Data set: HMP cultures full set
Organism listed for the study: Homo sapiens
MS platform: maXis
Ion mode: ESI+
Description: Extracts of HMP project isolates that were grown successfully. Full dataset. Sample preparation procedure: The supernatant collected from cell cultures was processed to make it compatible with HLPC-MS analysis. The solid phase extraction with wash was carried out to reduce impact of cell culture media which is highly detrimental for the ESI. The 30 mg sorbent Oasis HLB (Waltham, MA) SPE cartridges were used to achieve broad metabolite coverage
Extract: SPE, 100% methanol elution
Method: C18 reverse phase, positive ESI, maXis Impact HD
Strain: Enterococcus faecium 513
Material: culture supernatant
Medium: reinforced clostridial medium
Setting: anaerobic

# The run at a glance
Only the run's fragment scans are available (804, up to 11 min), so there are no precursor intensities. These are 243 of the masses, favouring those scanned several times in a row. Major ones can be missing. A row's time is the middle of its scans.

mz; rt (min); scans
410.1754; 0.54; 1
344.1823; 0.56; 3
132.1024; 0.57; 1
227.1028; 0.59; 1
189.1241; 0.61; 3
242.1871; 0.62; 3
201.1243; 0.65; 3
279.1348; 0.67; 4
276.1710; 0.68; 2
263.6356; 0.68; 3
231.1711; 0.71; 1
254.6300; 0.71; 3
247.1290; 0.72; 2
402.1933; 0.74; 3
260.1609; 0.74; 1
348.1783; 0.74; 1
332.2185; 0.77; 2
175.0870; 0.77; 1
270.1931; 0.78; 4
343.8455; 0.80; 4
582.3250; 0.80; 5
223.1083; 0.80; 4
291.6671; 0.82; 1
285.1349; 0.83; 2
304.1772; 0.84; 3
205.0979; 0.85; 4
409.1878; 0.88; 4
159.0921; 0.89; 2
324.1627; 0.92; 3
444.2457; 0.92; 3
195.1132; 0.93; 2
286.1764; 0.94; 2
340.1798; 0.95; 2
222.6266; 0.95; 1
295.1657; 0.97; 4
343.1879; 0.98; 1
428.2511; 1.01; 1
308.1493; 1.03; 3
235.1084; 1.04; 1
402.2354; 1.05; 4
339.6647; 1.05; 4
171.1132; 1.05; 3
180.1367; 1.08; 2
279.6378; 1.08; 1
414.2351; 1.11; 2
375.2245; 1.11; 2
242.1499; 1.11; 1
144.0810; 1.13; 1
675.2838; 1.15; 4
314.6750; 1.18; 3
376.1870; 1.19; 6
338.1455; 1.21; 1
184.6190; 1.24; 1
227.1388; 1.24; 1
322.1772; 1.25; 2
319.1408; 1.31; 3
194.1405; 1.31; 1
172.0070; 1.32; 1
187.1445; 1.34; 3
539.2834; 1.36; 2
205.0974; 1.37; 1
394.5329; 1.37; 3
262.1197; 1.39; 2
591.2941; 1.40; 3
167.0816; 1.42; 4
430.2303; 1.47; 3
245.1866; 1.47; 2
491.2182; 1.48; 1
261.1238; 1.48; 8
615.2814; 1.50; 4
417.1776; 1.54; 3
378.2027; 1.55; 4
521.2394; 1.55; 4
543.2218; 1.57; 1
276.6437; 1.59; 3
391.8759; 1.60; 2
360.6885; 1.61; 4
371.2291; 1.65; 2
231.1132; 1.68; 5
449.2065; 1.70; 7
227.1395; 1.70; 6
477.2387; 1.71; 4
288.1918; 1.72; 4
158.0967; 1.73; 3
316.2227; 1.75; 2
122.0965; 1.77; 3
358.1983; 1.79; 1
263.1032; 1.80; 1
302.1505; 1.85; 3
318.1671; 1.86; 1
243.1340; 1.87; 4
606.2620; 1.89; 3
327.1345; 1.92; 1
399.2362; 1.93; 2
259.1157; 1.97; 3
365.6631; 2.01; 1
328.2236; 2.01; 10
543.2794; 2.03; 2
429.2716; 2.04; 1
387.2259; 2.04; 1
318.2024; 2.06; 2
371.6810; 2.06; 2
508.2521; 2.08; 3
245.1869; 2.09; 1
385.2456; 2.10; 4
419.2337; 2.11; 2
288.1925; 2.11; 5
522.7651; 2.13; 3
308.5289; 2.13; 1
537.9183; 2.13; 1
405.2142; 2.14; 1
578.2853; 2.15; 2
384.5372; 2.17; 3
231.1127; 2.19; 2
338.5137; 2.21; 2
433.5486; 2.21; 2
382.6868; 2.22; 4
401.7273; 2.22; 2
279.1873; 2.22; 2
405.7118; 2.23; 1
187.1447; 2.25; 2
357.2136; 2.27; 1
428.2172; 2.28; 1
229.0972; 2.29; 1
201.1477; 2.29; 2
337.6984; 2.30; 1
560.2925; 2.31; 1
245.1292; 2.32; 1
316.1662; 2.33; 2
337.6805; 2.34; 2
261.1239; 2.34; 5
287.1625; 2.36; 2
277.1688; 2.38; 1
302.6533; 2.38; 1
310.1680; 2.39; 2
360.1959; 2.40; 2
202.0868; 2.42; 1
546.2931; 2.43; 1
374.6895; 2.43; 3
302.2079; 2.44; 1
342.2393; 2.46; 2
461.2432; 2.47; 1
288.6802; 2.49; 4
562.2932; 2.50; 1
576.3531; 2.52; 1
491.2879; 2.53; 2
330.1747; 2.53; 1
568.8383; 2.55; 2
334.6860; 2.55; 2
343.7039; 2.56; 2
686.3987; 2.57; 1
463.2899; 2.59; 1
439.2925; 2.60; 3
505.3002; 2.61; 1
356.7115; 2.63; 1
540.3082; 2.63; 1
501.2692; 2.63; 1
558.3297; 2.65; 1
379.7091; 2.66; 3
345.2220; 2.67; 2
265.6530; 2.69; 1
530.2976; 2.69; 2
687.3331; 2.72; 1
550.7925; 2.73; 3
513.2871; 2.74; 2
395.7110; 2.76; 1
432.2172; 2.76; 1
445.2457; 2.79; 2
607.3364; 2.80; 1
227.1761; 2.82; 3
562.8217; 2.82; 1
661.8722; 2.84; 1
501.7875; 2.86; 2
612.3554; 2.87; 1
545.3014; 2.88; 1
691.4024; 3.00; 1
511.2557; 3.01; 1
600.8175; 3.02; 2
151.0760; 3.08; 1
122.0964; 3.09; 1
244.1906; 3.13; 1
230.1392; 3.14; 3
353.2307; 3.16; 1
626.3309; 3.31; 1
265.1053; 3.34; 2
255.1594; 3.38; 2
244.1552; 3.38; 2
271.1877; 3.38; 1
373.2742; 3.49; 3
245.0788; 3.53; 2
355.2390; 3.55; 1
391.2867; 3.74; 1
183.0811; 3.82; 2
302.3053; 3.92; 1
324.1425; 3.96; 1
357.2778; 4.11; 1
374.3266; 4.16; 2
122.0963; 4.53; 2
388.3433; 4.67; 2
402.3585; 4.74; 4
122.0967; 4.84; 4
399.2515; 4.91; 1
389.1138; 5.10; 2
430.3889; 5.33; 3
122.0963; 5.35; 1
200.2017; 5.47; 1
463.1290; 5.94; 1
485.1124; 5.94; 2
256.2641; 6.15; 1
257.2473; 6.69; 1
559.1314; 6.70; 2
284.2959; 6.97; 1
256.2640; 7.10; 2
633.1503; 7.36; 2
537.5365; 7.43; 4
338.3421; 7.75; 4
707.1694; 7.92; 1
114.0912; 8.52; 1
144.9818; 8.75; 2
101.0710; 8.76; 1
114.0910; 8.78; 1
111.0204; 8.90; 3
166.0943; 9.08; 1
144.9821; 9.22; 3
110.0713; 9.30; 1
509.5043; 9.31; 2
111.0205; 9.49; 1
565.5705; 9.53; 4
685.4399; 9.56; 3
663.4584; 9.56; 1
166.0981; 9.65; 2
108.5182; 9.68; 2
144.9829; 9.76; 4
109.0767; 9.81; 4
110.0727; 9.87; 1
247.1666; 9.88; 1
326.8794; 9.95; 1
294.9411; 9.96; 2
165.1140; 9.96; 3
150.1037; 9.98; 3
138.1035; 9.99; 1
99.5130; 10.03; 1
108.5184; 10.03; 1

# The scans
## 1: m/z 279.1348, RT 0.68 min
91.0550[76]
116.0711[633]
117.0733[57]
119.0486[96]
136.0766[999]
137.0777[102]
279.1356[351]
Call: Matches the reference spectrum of tyrosyl-proline. Formula C14H18N2O4, ion [M+H]+, structure NC(Cc1ccc(O)cc1)C(=O)N1CCCC1C(=O)O.

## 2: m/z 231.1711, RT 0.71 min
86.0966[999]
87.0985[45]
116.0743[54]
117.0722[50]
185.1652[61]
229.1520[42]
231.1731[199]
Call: [M+H]+ of C11H22N2O3; probably ValylIsoleucine, CCC(C)C(NC(=O)C(N)C(C)C)C(=O)O or a near isomer. This scan alone may not settle the call. Confidence 0.72.

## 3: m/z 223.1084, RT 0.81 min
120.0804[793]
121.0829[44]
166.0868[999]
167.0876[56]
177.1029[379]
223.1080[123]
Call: Putatively Glycyl-L-phenylalanine (C11H14N2O3, [M+H]+): NCC(=O)NC(Cc1ccccc1)C(=O)O

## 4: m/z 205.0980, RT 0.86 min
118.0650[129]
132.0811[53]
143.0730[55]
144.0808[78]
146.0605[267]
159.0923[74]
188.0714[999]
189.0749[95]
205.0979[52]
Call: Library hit: Tryptophan; C11H12N2O2; [M+H]+; NC(Cc1c[nH]c2ccccc12)C(=O)O. The spectrum does not separate it from O=C(O)CNCc1c[nH]c2ccccc12.

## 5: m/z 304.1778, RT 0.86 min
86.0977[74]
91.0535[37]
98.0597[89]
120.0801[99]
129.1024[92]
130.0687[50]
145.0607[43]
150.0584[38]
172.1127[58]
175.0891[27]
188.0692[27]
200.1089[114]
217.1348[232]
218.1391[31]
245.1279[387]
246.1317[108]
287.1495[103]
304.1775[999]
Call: [M+H]+ of C15H21N5O2; probably N=C(N)NCCCC1NC(=O)C(Cc2ccccc2)NC1=O or a near isomer. Confidence 0.76. Likely class: Carboxylic acids and derivatives.

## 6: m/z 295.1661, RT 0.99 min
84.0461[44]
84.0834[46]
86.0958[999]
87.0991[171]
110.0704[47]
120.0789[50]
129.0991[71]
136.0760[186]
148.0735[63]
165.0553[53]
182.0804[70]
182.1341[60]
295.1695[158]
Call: Tentatively H-Leu-Tyr-OH, CC(C)CC(N)C(=O)NC(Cc1ccc(O)cc1)C(=O)O or a related isomer (C15H22N2O4, [M+H]+). Confidence 0.64.

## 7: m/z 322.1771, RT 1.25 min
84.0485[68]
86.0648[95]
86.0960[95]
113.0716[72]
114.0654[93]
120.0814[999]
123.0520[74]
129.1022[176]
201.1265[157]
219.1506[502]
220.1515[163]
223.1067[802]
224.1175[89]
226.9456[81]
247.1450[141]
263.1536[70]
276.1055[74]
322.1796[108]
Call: Mass differences fit C2H5NO2 to 247.1450. [M+H]+ of C16H23N3O4; probably Val-Phe-Gly, CC(C)C(N)C(=O)NC(Cc1ccccc1)C(=O)NCC(=O)O or a near isomer. Confidence 0.73.

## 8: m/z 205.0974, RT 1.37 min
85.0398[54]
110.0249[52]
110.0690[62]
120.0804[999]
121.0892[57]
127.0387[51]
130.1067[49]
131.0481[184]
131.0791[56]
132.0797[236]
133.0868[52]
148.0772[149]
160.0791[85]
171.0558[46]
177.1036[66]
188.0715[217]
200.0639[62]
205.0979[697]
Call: Mass differences fit NH3 to 188.0715. Tentatively O=C1CNC(=O)C(Cc2ccccc2)N1 or a related isomer (C11H12N2O2, [M+H]+). Confidence 0.52. Likely class: Carboxylic acids and derivatives.

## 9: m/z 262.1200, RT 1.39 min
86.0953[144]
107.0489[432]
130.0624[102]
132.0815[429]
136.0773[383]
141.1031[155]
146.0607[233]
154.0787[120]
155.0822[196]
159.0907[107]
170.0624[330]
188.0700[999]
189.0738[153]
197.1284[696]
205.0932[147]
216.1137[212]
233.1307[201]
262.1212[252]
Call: Mass differences fit CH2O2 to 216.1137. Tentatively Glycyl-tryptophan, NCC(=O)NC(Cc1c[nH]c2ccccc12)C(=O)O or a related isomer (C13H15N3O3, [M+H]+). Confidence 0.62.

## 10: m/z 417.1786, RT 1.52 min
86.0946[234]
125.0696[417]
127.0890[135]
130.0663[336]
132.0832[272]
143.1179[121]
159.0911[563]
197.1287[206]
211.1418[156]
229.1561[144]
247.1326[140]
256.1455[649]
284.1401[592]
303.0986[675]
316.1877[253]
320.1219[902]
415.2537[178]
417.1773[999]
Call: [M+H]+ of C20H24N4O6; probably O=C(O)CC(NC(=O)C(Cc1c[nH]c2ccccc12)NC(=O)C1CCCN1)C(=O)O or a near isomer. Confidence 0.73.

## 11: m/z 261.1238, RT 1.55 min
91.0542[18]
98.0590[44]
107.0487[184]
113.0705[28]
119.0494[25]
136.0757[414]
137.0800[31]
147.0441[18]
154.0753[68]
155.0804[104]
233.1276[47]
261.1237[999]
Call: Tentative: cyclo(tyrosyl-prolyl) (C14H16N2O3, [M+H]+), O=C1C(Cc2ccc(O)cc2)N=C(O)C2CCCN12, or a close isomer.

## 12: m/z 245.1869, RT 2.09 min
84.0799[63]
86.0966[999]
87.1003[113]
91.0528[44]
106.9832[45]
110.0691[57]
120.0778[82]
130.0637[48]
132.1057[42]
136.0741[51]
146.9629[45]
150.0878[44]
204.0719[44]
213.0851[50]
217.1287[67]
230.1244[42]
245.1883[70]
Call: Tentatively Leucylleucine, CC(C)CC(N)C(=O)NC(CC(C)C)C(=O)O or a related isomer (C12H24N2O3, [M+H]+). This scan alone may not settle the call. Confidence 0.59.
Ranked candidates for C12H24N2O3 [M+H]+:
Leucylleucine, CC(C)CC(N)C(=O)NC(CC(C)C)C(=O)O: 14%
H-Leu-Ile-OH, CCC(C)C(NC(=O)C(N)CC(C)C)C(=O)O: 5%
H-Ile-Leu-OH, CCC(C)C(N)C(=O)NC(CC(C)C)C(=O)O: 3%
none of these: 78%

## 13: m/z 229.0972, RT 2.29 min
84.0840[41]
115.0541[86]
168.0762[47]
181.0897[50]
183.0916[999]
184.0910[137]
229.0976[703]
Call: Mass differences fit CH2O2 to 183.0916. [M+H]+ of C13H12N2O2; best candidate, uncertain: CC1=NC(C(=O)O)Cc2c1[nH]c1ccccc21. This scan alone may not settle the call. Confidence 0.67.
Ranked candidates for C13H12N2O2 [M+H]+:
CC1=NC(C(=O)O)Cc2c1[nH]c1ccccc21: 67%
none of these: 33%

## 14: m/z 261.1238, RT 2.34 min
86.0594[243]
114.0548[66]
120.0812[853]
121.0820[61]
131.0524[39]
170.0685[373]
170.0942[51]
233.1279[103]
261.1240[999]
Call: [M+H]+ of C14H16N2O3. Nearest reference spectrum cyclo(Phe-4-Hyp), O=C1NC(Cc2ccccc2)C(=O)N2CC(O)CC12; the fit is partial, so an isomer is as likely.

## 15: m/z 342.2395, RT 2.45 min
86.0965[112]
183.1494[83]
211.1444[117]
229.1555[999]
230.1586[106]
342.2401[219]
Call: Putatively diprotin A (C17H31N3O4, [M+H]+): CCC(C)C(N)C(=O)N1CCCC1C(=O)NC(C(=O)O)C(C)CC A positional isomer or stereoisomer could give the same spectrum.

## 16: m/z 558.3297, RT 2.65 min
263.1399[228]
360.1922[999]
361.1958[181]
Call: [M+H]+ of C29H43N5O6; probably CC(C)C(N)C(=O)NC(C(=O)N1CCCC1C(=O)N1CCCC1C(=O)NC(Cc1ccccc1)C(=O)O)C(C)C or a near isomer. Confidence 0.78. Likely class: Polypeptides.

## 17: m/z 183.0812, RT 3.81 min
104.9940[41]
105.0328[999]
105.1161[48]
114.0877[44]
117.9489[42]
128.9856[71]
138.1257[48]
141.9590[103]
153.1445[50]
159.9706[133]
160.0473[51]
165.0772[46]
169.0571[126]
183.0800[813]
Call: [M+H]+ of C13H10O, probably Benzophenone, O=C(c1ccccc1)c1ccccc1. This scan alone may not settle the call. Confidence 0.84.
Ranked candidates for C13H10O [M+H]+:
Benzophenone, O=C(c1ccccc1)c1ccccc1: 84%
none of these: 16%

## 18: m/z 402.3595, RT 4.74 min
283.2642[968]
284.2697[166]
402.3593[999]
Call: [M]+ of C23H48NO4; probably 2-hexadecanoyloxyethyl-bis(2-hydroxyethyl)-methylazanium, CCCCCCCCCCCCCCCC(=O)OCC[N+](C)(CCO)CCO or a near isomer. Confidence 0.70.

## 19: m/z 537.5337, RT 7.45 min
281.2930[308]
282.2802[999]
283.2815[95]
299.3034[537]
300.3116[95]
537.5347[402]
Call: Tentatively N-[2-(hexadecanoylamino)ethyl]hexadecanamide, CCCCCCCCCCCCCCCC(=O)NCCNC(=O)CCCCCCCCCCCCCCC or a related isomer (C34H68N2O2, [M+H]+). Confidence 0.67.

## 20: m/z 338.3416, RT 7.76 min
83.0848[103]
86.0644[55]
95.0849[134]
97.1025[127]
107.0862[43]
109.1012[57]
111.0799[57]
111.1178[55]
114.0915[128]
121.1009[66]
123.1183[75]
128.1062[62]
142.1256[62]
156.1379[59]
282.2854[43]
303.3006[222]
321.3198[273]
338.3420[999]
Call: Tentatively the lipid FA 22:1 amide (C22H43NO, [M+H]+).

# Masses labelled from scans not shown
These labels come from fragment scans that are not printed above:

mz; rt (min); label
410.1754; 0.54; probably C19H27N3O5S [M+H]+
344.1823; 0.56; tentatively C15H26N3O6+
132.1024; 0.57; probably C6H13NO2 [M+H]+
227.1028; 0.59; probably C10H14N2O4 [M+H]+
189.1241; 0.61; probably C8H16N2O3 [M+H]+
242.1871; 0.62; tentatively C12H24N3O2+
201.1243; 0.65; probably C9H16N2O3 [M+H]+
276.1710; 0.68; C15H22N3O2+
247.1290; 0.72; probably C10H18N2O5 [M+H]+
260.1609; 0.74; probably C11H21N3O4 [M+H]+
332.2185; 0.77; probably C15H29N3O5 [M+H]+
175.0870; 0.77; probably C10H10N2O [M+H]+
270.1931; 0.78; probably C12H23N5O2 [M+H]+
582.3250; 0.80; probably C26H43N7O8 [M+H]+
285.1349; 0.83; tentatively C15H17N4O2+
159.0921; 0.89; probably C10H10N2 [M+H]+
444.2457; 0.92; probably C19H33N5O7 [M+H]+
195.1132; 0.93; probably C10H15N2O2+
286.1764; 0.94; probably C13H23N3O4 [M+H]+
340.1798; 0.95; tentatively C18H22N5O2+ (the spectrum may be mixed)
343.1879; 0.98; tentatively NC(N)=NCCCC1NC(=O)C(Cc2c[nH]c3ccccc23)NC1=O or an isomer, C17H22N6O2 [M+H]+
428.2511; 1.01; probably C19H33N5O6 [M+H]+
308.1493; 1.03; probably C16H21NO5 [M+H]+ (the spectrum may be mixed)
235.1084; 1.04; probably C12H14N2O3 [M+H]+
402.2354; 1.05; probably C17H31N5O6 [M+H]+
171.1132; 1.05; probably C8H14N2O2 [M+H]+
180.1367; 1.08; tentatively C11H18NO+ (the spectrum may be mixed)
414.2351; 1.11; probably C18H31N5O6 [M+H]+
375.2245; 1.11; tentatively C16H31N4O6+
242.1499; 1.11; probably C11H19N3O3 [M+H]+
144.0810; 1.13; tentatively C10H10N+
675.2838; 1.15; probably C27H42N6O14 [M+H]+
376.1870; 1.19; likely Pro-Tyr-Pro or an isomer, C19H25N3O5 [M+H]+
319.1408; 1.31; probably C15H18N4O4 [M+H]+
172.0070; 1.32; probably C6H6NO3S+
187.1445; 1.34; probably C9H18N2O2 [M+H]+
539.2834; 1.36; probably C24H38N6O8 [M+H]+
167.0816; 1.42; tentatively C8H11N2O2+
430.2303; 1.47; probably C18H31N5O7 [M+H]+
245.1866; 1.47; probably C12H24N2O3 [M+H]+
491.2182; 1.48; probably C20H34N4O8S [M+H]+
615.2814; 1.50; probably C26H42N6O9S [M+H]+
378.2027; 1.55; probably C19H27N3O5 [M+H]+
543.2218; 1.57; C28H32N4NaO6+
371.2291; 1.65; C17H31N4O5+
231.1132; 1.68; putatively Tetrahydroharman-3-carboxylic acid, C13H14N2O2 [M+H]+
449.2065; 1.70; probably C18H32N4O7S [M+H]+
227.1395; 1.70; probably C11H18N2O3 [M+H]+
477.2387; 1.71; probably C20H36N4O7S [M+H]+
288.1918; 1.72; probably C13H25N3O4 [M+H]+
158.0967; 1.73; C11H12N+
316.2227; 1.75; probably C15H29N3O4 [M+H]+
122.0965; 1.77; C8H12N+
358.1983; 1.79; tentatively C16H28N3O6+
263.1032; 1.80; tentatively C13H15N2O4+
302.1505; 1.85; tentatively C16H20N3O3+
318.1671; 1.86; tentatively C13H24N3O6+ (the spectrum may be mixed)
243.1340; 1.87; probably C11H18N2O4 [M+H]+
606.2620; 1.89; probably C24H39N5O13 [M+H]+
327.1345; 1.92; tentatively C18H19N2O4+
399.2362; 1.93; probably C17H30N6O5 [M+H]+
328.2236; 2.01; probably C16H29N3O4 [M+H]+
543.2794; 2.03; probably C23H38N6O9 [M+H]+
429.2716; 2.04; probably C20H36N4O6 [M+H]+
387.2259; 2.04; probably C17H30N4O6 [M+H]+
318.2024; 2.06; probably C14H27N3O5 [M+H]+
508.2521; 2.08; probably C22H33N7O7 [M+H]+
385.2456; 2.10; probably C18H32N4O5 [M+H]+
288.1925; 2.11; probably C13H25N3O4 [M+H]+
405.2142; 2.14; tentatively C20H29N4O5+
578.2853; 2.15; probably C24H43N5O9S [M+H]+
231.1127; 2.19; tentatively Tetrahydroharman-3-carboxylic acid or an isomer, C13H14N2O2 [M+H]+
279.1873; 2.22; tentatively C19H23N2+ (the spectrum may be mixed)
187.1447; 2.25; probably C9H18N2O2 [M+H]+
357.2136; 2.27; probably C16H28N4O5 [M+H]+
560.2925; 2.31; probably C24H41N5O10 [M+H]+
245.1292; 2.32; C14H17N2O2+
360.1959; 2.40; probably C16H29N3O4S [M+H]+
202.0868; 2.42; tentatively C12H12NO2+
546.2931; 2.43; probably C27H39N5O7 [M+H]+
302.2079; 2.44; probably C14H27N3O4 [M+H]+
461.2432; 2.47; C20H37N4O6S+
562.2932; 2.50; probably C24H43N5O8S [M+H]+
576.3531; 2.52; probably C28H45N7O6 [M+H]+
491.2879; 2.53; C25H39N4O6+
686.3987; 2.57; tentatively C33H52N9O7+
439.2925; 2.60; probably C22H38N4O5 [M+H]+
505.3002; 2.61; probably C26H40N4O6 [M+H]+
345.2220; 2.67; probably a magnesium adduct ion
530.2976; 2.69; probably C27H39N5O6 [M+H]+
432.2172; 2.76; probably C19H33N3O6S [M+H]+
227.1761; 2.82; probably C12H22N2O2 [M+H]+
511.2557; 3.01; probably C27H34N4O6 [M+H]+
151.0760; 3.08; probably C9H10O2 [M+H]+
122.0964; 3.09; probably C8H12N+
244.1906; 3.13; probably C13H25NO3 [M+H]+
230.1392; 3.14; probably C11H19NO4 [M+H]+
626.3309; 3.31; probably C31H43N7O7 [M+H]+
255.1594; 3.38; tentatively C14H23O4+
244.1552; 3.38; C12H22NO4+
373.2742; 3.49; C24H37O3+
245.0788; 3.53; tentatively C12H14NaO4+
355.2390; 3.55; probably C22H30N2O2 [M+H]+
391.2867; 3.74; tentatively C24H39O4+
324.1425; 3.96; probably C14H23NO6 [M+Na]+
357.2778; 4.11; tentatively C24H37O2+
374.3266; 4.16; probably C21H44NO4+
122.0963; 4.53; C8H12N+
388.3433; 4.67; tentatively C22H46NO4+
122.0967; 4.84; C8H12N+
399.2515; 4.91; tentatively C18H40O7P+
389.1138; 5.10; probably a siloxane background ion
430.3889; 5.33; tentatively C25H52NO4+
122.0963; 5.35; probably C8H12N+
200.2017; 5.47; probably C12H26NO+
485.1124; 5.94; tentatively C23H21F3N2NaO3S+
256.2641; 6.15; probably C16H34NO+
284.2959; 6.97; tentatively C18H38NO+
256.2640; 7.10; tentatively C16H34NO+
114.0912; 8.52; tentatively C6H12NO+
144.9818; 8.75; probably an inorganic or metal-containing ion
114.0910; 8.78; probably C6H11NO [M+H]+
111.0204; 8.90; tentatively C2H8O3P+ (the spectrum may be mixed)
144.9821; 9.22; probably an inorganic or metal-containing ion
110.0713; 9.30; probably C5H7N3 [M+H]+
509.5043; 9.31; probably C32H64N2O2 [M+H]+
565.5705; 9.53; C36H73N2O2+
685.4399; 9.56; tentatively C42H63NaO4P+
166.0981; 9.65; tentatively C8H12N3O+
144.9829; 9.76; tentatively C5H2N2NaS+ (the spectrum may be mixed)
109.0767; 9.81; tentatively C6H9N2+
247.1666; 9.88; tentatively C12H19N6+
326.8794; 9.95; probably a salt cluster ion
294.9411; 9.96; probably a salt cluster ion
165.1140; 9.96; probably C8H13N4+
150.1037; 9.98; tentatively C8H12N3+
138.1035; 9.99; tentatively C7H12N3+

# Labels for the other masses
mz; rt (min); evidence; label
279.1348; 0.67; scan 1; putatively tyrosyl-proline, C14H18N2O4 [M+H]+
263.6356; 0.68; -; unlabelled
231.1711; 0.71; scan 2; likely ValylIsoleucine or an isomer, C11H22N2O3 [M+H]+
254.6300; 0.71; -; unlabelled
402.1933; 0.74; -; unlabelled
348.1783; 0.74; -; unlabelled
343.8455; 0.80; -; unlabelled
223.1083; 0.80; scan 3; putatively Glycyl-L-phenylalanine, C11H14N2O3 [M+H]+
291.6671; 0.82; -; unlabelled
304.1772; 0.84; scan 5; likely N=C(N)NCCCC1NC(=O)C(Cc2ccccc2)NC1=O or an isomer, C15H21N5O2 [M+H]+
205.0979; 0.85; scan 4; putatively Tryptophan or an isomer, C11H12N2O2 [M+H]+
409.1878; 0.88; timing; probably [2M+H]+ of the molecule that gives 205.0979 (putatively Tryptophan or an isomer)
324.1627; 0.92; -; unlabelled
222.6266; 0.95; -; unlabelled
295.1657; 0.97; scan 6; tentatively H-Leu-Tyr-OH or an isomer, C15H22N2O4 [M+H]+
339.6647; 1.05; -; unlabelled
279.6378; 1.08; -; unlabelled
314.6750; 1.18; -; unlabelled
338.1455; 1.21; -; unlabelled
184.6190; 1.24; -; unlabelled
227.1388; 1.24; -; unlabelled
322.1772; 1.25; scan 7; likely Val-Phe-Gly or an isomer, C16H23N3O4 [M+H]+
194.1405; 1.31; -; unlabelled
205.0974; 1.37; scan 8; tentatively O=C1CNC(=O)C(Cc2ccccc2)N1 or an isomer, C11H12N2O2 [M+H]+
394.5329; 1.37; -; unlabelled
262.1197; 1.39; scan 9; tentatively Glycyl-tryptophan or an isomer, C13H15N3O3 [M+H]+
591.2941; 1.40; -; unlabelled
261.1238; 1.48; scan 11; tentatively cyclo(tyrosyl-prolyl) or an isomer, C14H16N2O3 [M+H]+
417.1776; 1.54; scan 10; likely O=C(O)CC(NC(=O)C(Cc1c[nH]c2ccccc12)NC(=O)C1CCCN1)C(=O)O or an isomer, C20H24N4O6 [M+H]+
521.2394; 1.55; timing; probably [2M+H]+ of the molecule that gives 261.1238 (tentatively cyclo(tyrosyl-prolyl) or an isomer)
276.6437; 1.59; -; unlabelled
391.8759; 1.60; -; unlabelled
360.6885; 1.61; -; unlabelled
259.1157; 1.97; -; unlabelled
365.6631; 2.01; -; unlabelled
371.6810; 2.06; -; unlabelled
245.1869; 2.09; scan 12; tentatively Leucylleucine or an isomer, C12H24N2O3 [M+H]+
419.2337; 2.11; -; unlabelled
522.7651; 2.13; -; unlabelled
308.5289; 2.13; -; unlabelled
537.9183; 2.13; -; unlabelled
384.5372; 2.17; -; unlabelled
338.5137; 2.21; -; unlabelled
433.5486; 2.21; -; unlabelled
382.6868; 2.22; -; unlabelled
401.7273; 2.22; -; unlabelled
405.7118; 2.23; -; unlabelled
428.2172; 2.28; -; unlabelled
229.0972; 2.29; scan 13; tentatively CC1=NC(C(=O)O)Cc2c1[nH]c1ccccc21, C13H12N2O2 [M+H]+
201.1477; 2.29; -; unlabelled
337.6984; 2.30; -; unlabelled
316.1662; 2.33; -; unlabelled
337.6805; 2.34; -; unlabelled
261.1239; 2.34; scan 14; tentatively cyclo(Phe-4-Hyp) or an isomer, C14H16N2O3 [M+H]+
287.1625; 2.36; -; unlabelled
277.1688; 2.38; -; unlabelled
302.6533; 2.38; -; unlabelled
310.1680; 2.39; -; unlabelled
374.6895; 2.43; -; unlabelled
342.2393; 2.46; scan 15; putatively diprotin A or an isomer, C17H31N3O4 [M+H]+
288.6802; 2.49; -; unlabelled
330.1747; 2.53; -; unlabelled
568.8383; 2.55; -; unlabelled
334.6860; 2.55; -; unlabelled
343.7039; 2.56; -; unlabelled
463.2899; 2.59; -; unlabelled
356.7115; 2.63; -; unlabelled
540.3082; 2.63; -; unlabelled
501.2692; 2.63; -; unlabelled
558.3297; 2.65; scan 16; likely CC(C)C(N)C(=O)NC(C(=O)N1CCCC1C(=O)N1CCCC1C(=O)NC(Cc1ccccc1)C(=O)O)C(C)C or an isomer, C29H43N5O6 [M+H]+
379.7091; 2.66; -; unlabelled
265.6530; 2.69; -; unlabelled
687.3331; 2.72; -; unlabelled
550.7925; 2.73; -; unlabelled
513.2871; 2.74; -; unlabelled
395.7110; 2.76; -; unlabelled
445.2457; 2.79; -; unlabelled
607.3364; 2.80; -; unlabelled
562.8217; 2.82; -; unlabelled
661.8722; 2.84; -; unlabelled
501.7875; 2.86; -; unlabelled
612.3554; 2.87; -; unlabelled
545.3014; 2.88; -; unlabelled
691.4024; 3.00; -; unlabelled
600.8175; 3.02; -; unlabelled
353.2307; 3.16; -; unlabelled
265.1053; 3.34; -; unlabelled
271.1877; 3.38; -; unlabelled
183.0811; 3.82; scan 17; likely Benzophenone, C13H10O [M+H]+, usually a lab contaminant
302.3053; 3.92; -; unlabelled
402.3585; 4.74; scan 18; likely 2-hexadecanoyloxyethyl-bis(2-hydroxyethyl)-methylazanium or an isomer, C23H48NO4 [M]+, usually a lab contaminant
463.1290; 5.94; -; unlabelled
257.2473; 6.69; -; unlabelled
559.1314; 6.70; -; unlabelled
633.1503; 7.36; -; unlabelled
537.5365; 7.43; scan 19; tentatively N-[2-(hexadecanoylamino)ethyl]hexadecanamide or an isomer, C34H68N2O2 [M+H]+, usually a lab contaminant
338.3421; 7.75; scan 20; tentatively FA 22:1 amide, C22H43NO [M+H]+, usually a lab contaminant
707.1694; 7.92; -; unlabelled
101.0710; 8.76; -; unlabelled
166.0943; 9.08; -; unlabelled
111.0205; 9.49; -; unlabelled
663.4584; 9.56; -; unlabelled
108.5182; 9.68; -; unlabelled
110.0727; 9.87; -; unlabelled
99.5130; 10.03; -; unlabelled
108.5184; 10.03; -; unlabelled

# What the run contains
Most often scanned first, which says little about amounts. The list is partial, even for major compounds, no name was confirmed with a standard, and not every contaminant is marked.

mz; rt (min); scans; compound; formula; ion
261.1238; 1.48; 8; tentatively cyclo(tyrosyl-prolyl) or an isomer; C14H16N2O3; [M+H]+
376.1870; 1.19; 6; likely Pro-Tyr-Pro or an isomer; C19H25N3O5; [M+H]+
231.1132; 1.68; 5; putatively Tetrahydroharman-3-carboxylic acid; C13H14N2O2; [M+H]+
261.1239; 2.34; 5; tentatively cyclo(Phe-4-Hyp) or an isomer; C14H16N2O3; [M+H]+
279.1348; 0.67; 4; putatively tyrosyl-proline; C14H18N2O4; [M+H]+
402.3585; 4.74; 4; likely 2-hexadecanoyloxyethyl-bis(2-hydroxyethyl)-methylazanium or an isomer, usually a lab contaminant; C23H48NO4; [M]+
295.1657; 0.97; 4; tentatively H-Leu-Tyr-OH or an isomer; C15H22N2O4; [M+H]+
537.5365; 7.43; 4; tentatively N-[2-(hexadecanoylamino)ethyl]hexadecanamide or an isomer, usually a lab contaminant; C34H68N2O2; [M+H]+
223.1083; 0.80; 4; putatively Glycyl-L-phenylalanine; C11H14N2O3; [M+H]+
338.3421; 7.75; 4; tentatively FA 22:1 amide, usually a lab contaminant; C22H43NO; [M+H]+
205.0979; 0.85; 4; putatively Tryptophan or an isomer; C11H12N2O2; [M+H]+
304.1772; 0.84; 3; likely N=C(N)NCCCC1NC(=O)C(Cc2ccccc2)NC1=O or an isomer; C15H21N5O2; [M+H]+
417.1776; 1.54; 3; likely O=C(O)CC(NC(=O)C(Cc1c[nH]c2ccccc12)NC(=O)C1CCCN1)C(=O)O or an isomer; C20H24N4O6; [M+H]+
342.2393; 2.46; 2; putatively diprotin A or an isomer; C17H31N3O4; [M+H]+
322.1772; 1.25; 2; likely Val-Phe-Gly or an isomer; C16H23N3O4; [M+H]+
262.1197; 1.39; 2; tentatively Glycyl-tryptophan or an isomer; C13H15N3O3; [M+H]+
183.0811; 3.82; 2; likely Benzophenone, usually a lab contaminant; C13H10O; [M+H]+
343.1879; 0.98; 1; tentatively NC(N)=NCCCC1NC(=O)C(Cc2c[nH]c3ccccc23)NC1=O or an isomer; C17H22N6O2; [M+H]+
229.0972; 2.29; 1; tentatively CC1=NC(C(=O)O)Cc2c1[nH]c1ccccc21; C13H12N2O2; [M+H]+
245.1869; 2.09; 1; tentatively Leucylleucine or an isomer; C12H24N2O3; [M+H]+
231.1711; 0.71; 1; likely ValylIsoleucine or an isomer; C11H22N2O3; [M+H]+
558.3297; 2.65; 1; likely CC(C)C(N)C(=O)NC(C(=O)N1CCCC1C(=O)N1CCCC1C(=O)NC(Cc1ccccc1)C(=O)O)C(C)C or an isomer; C29H43N5O6; [M+H]+
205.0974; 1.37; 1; tentatively O=C1CNC(=O)C(Cc2ccccc2)N1 or an isomer; C11H12N2O2; [M+H]+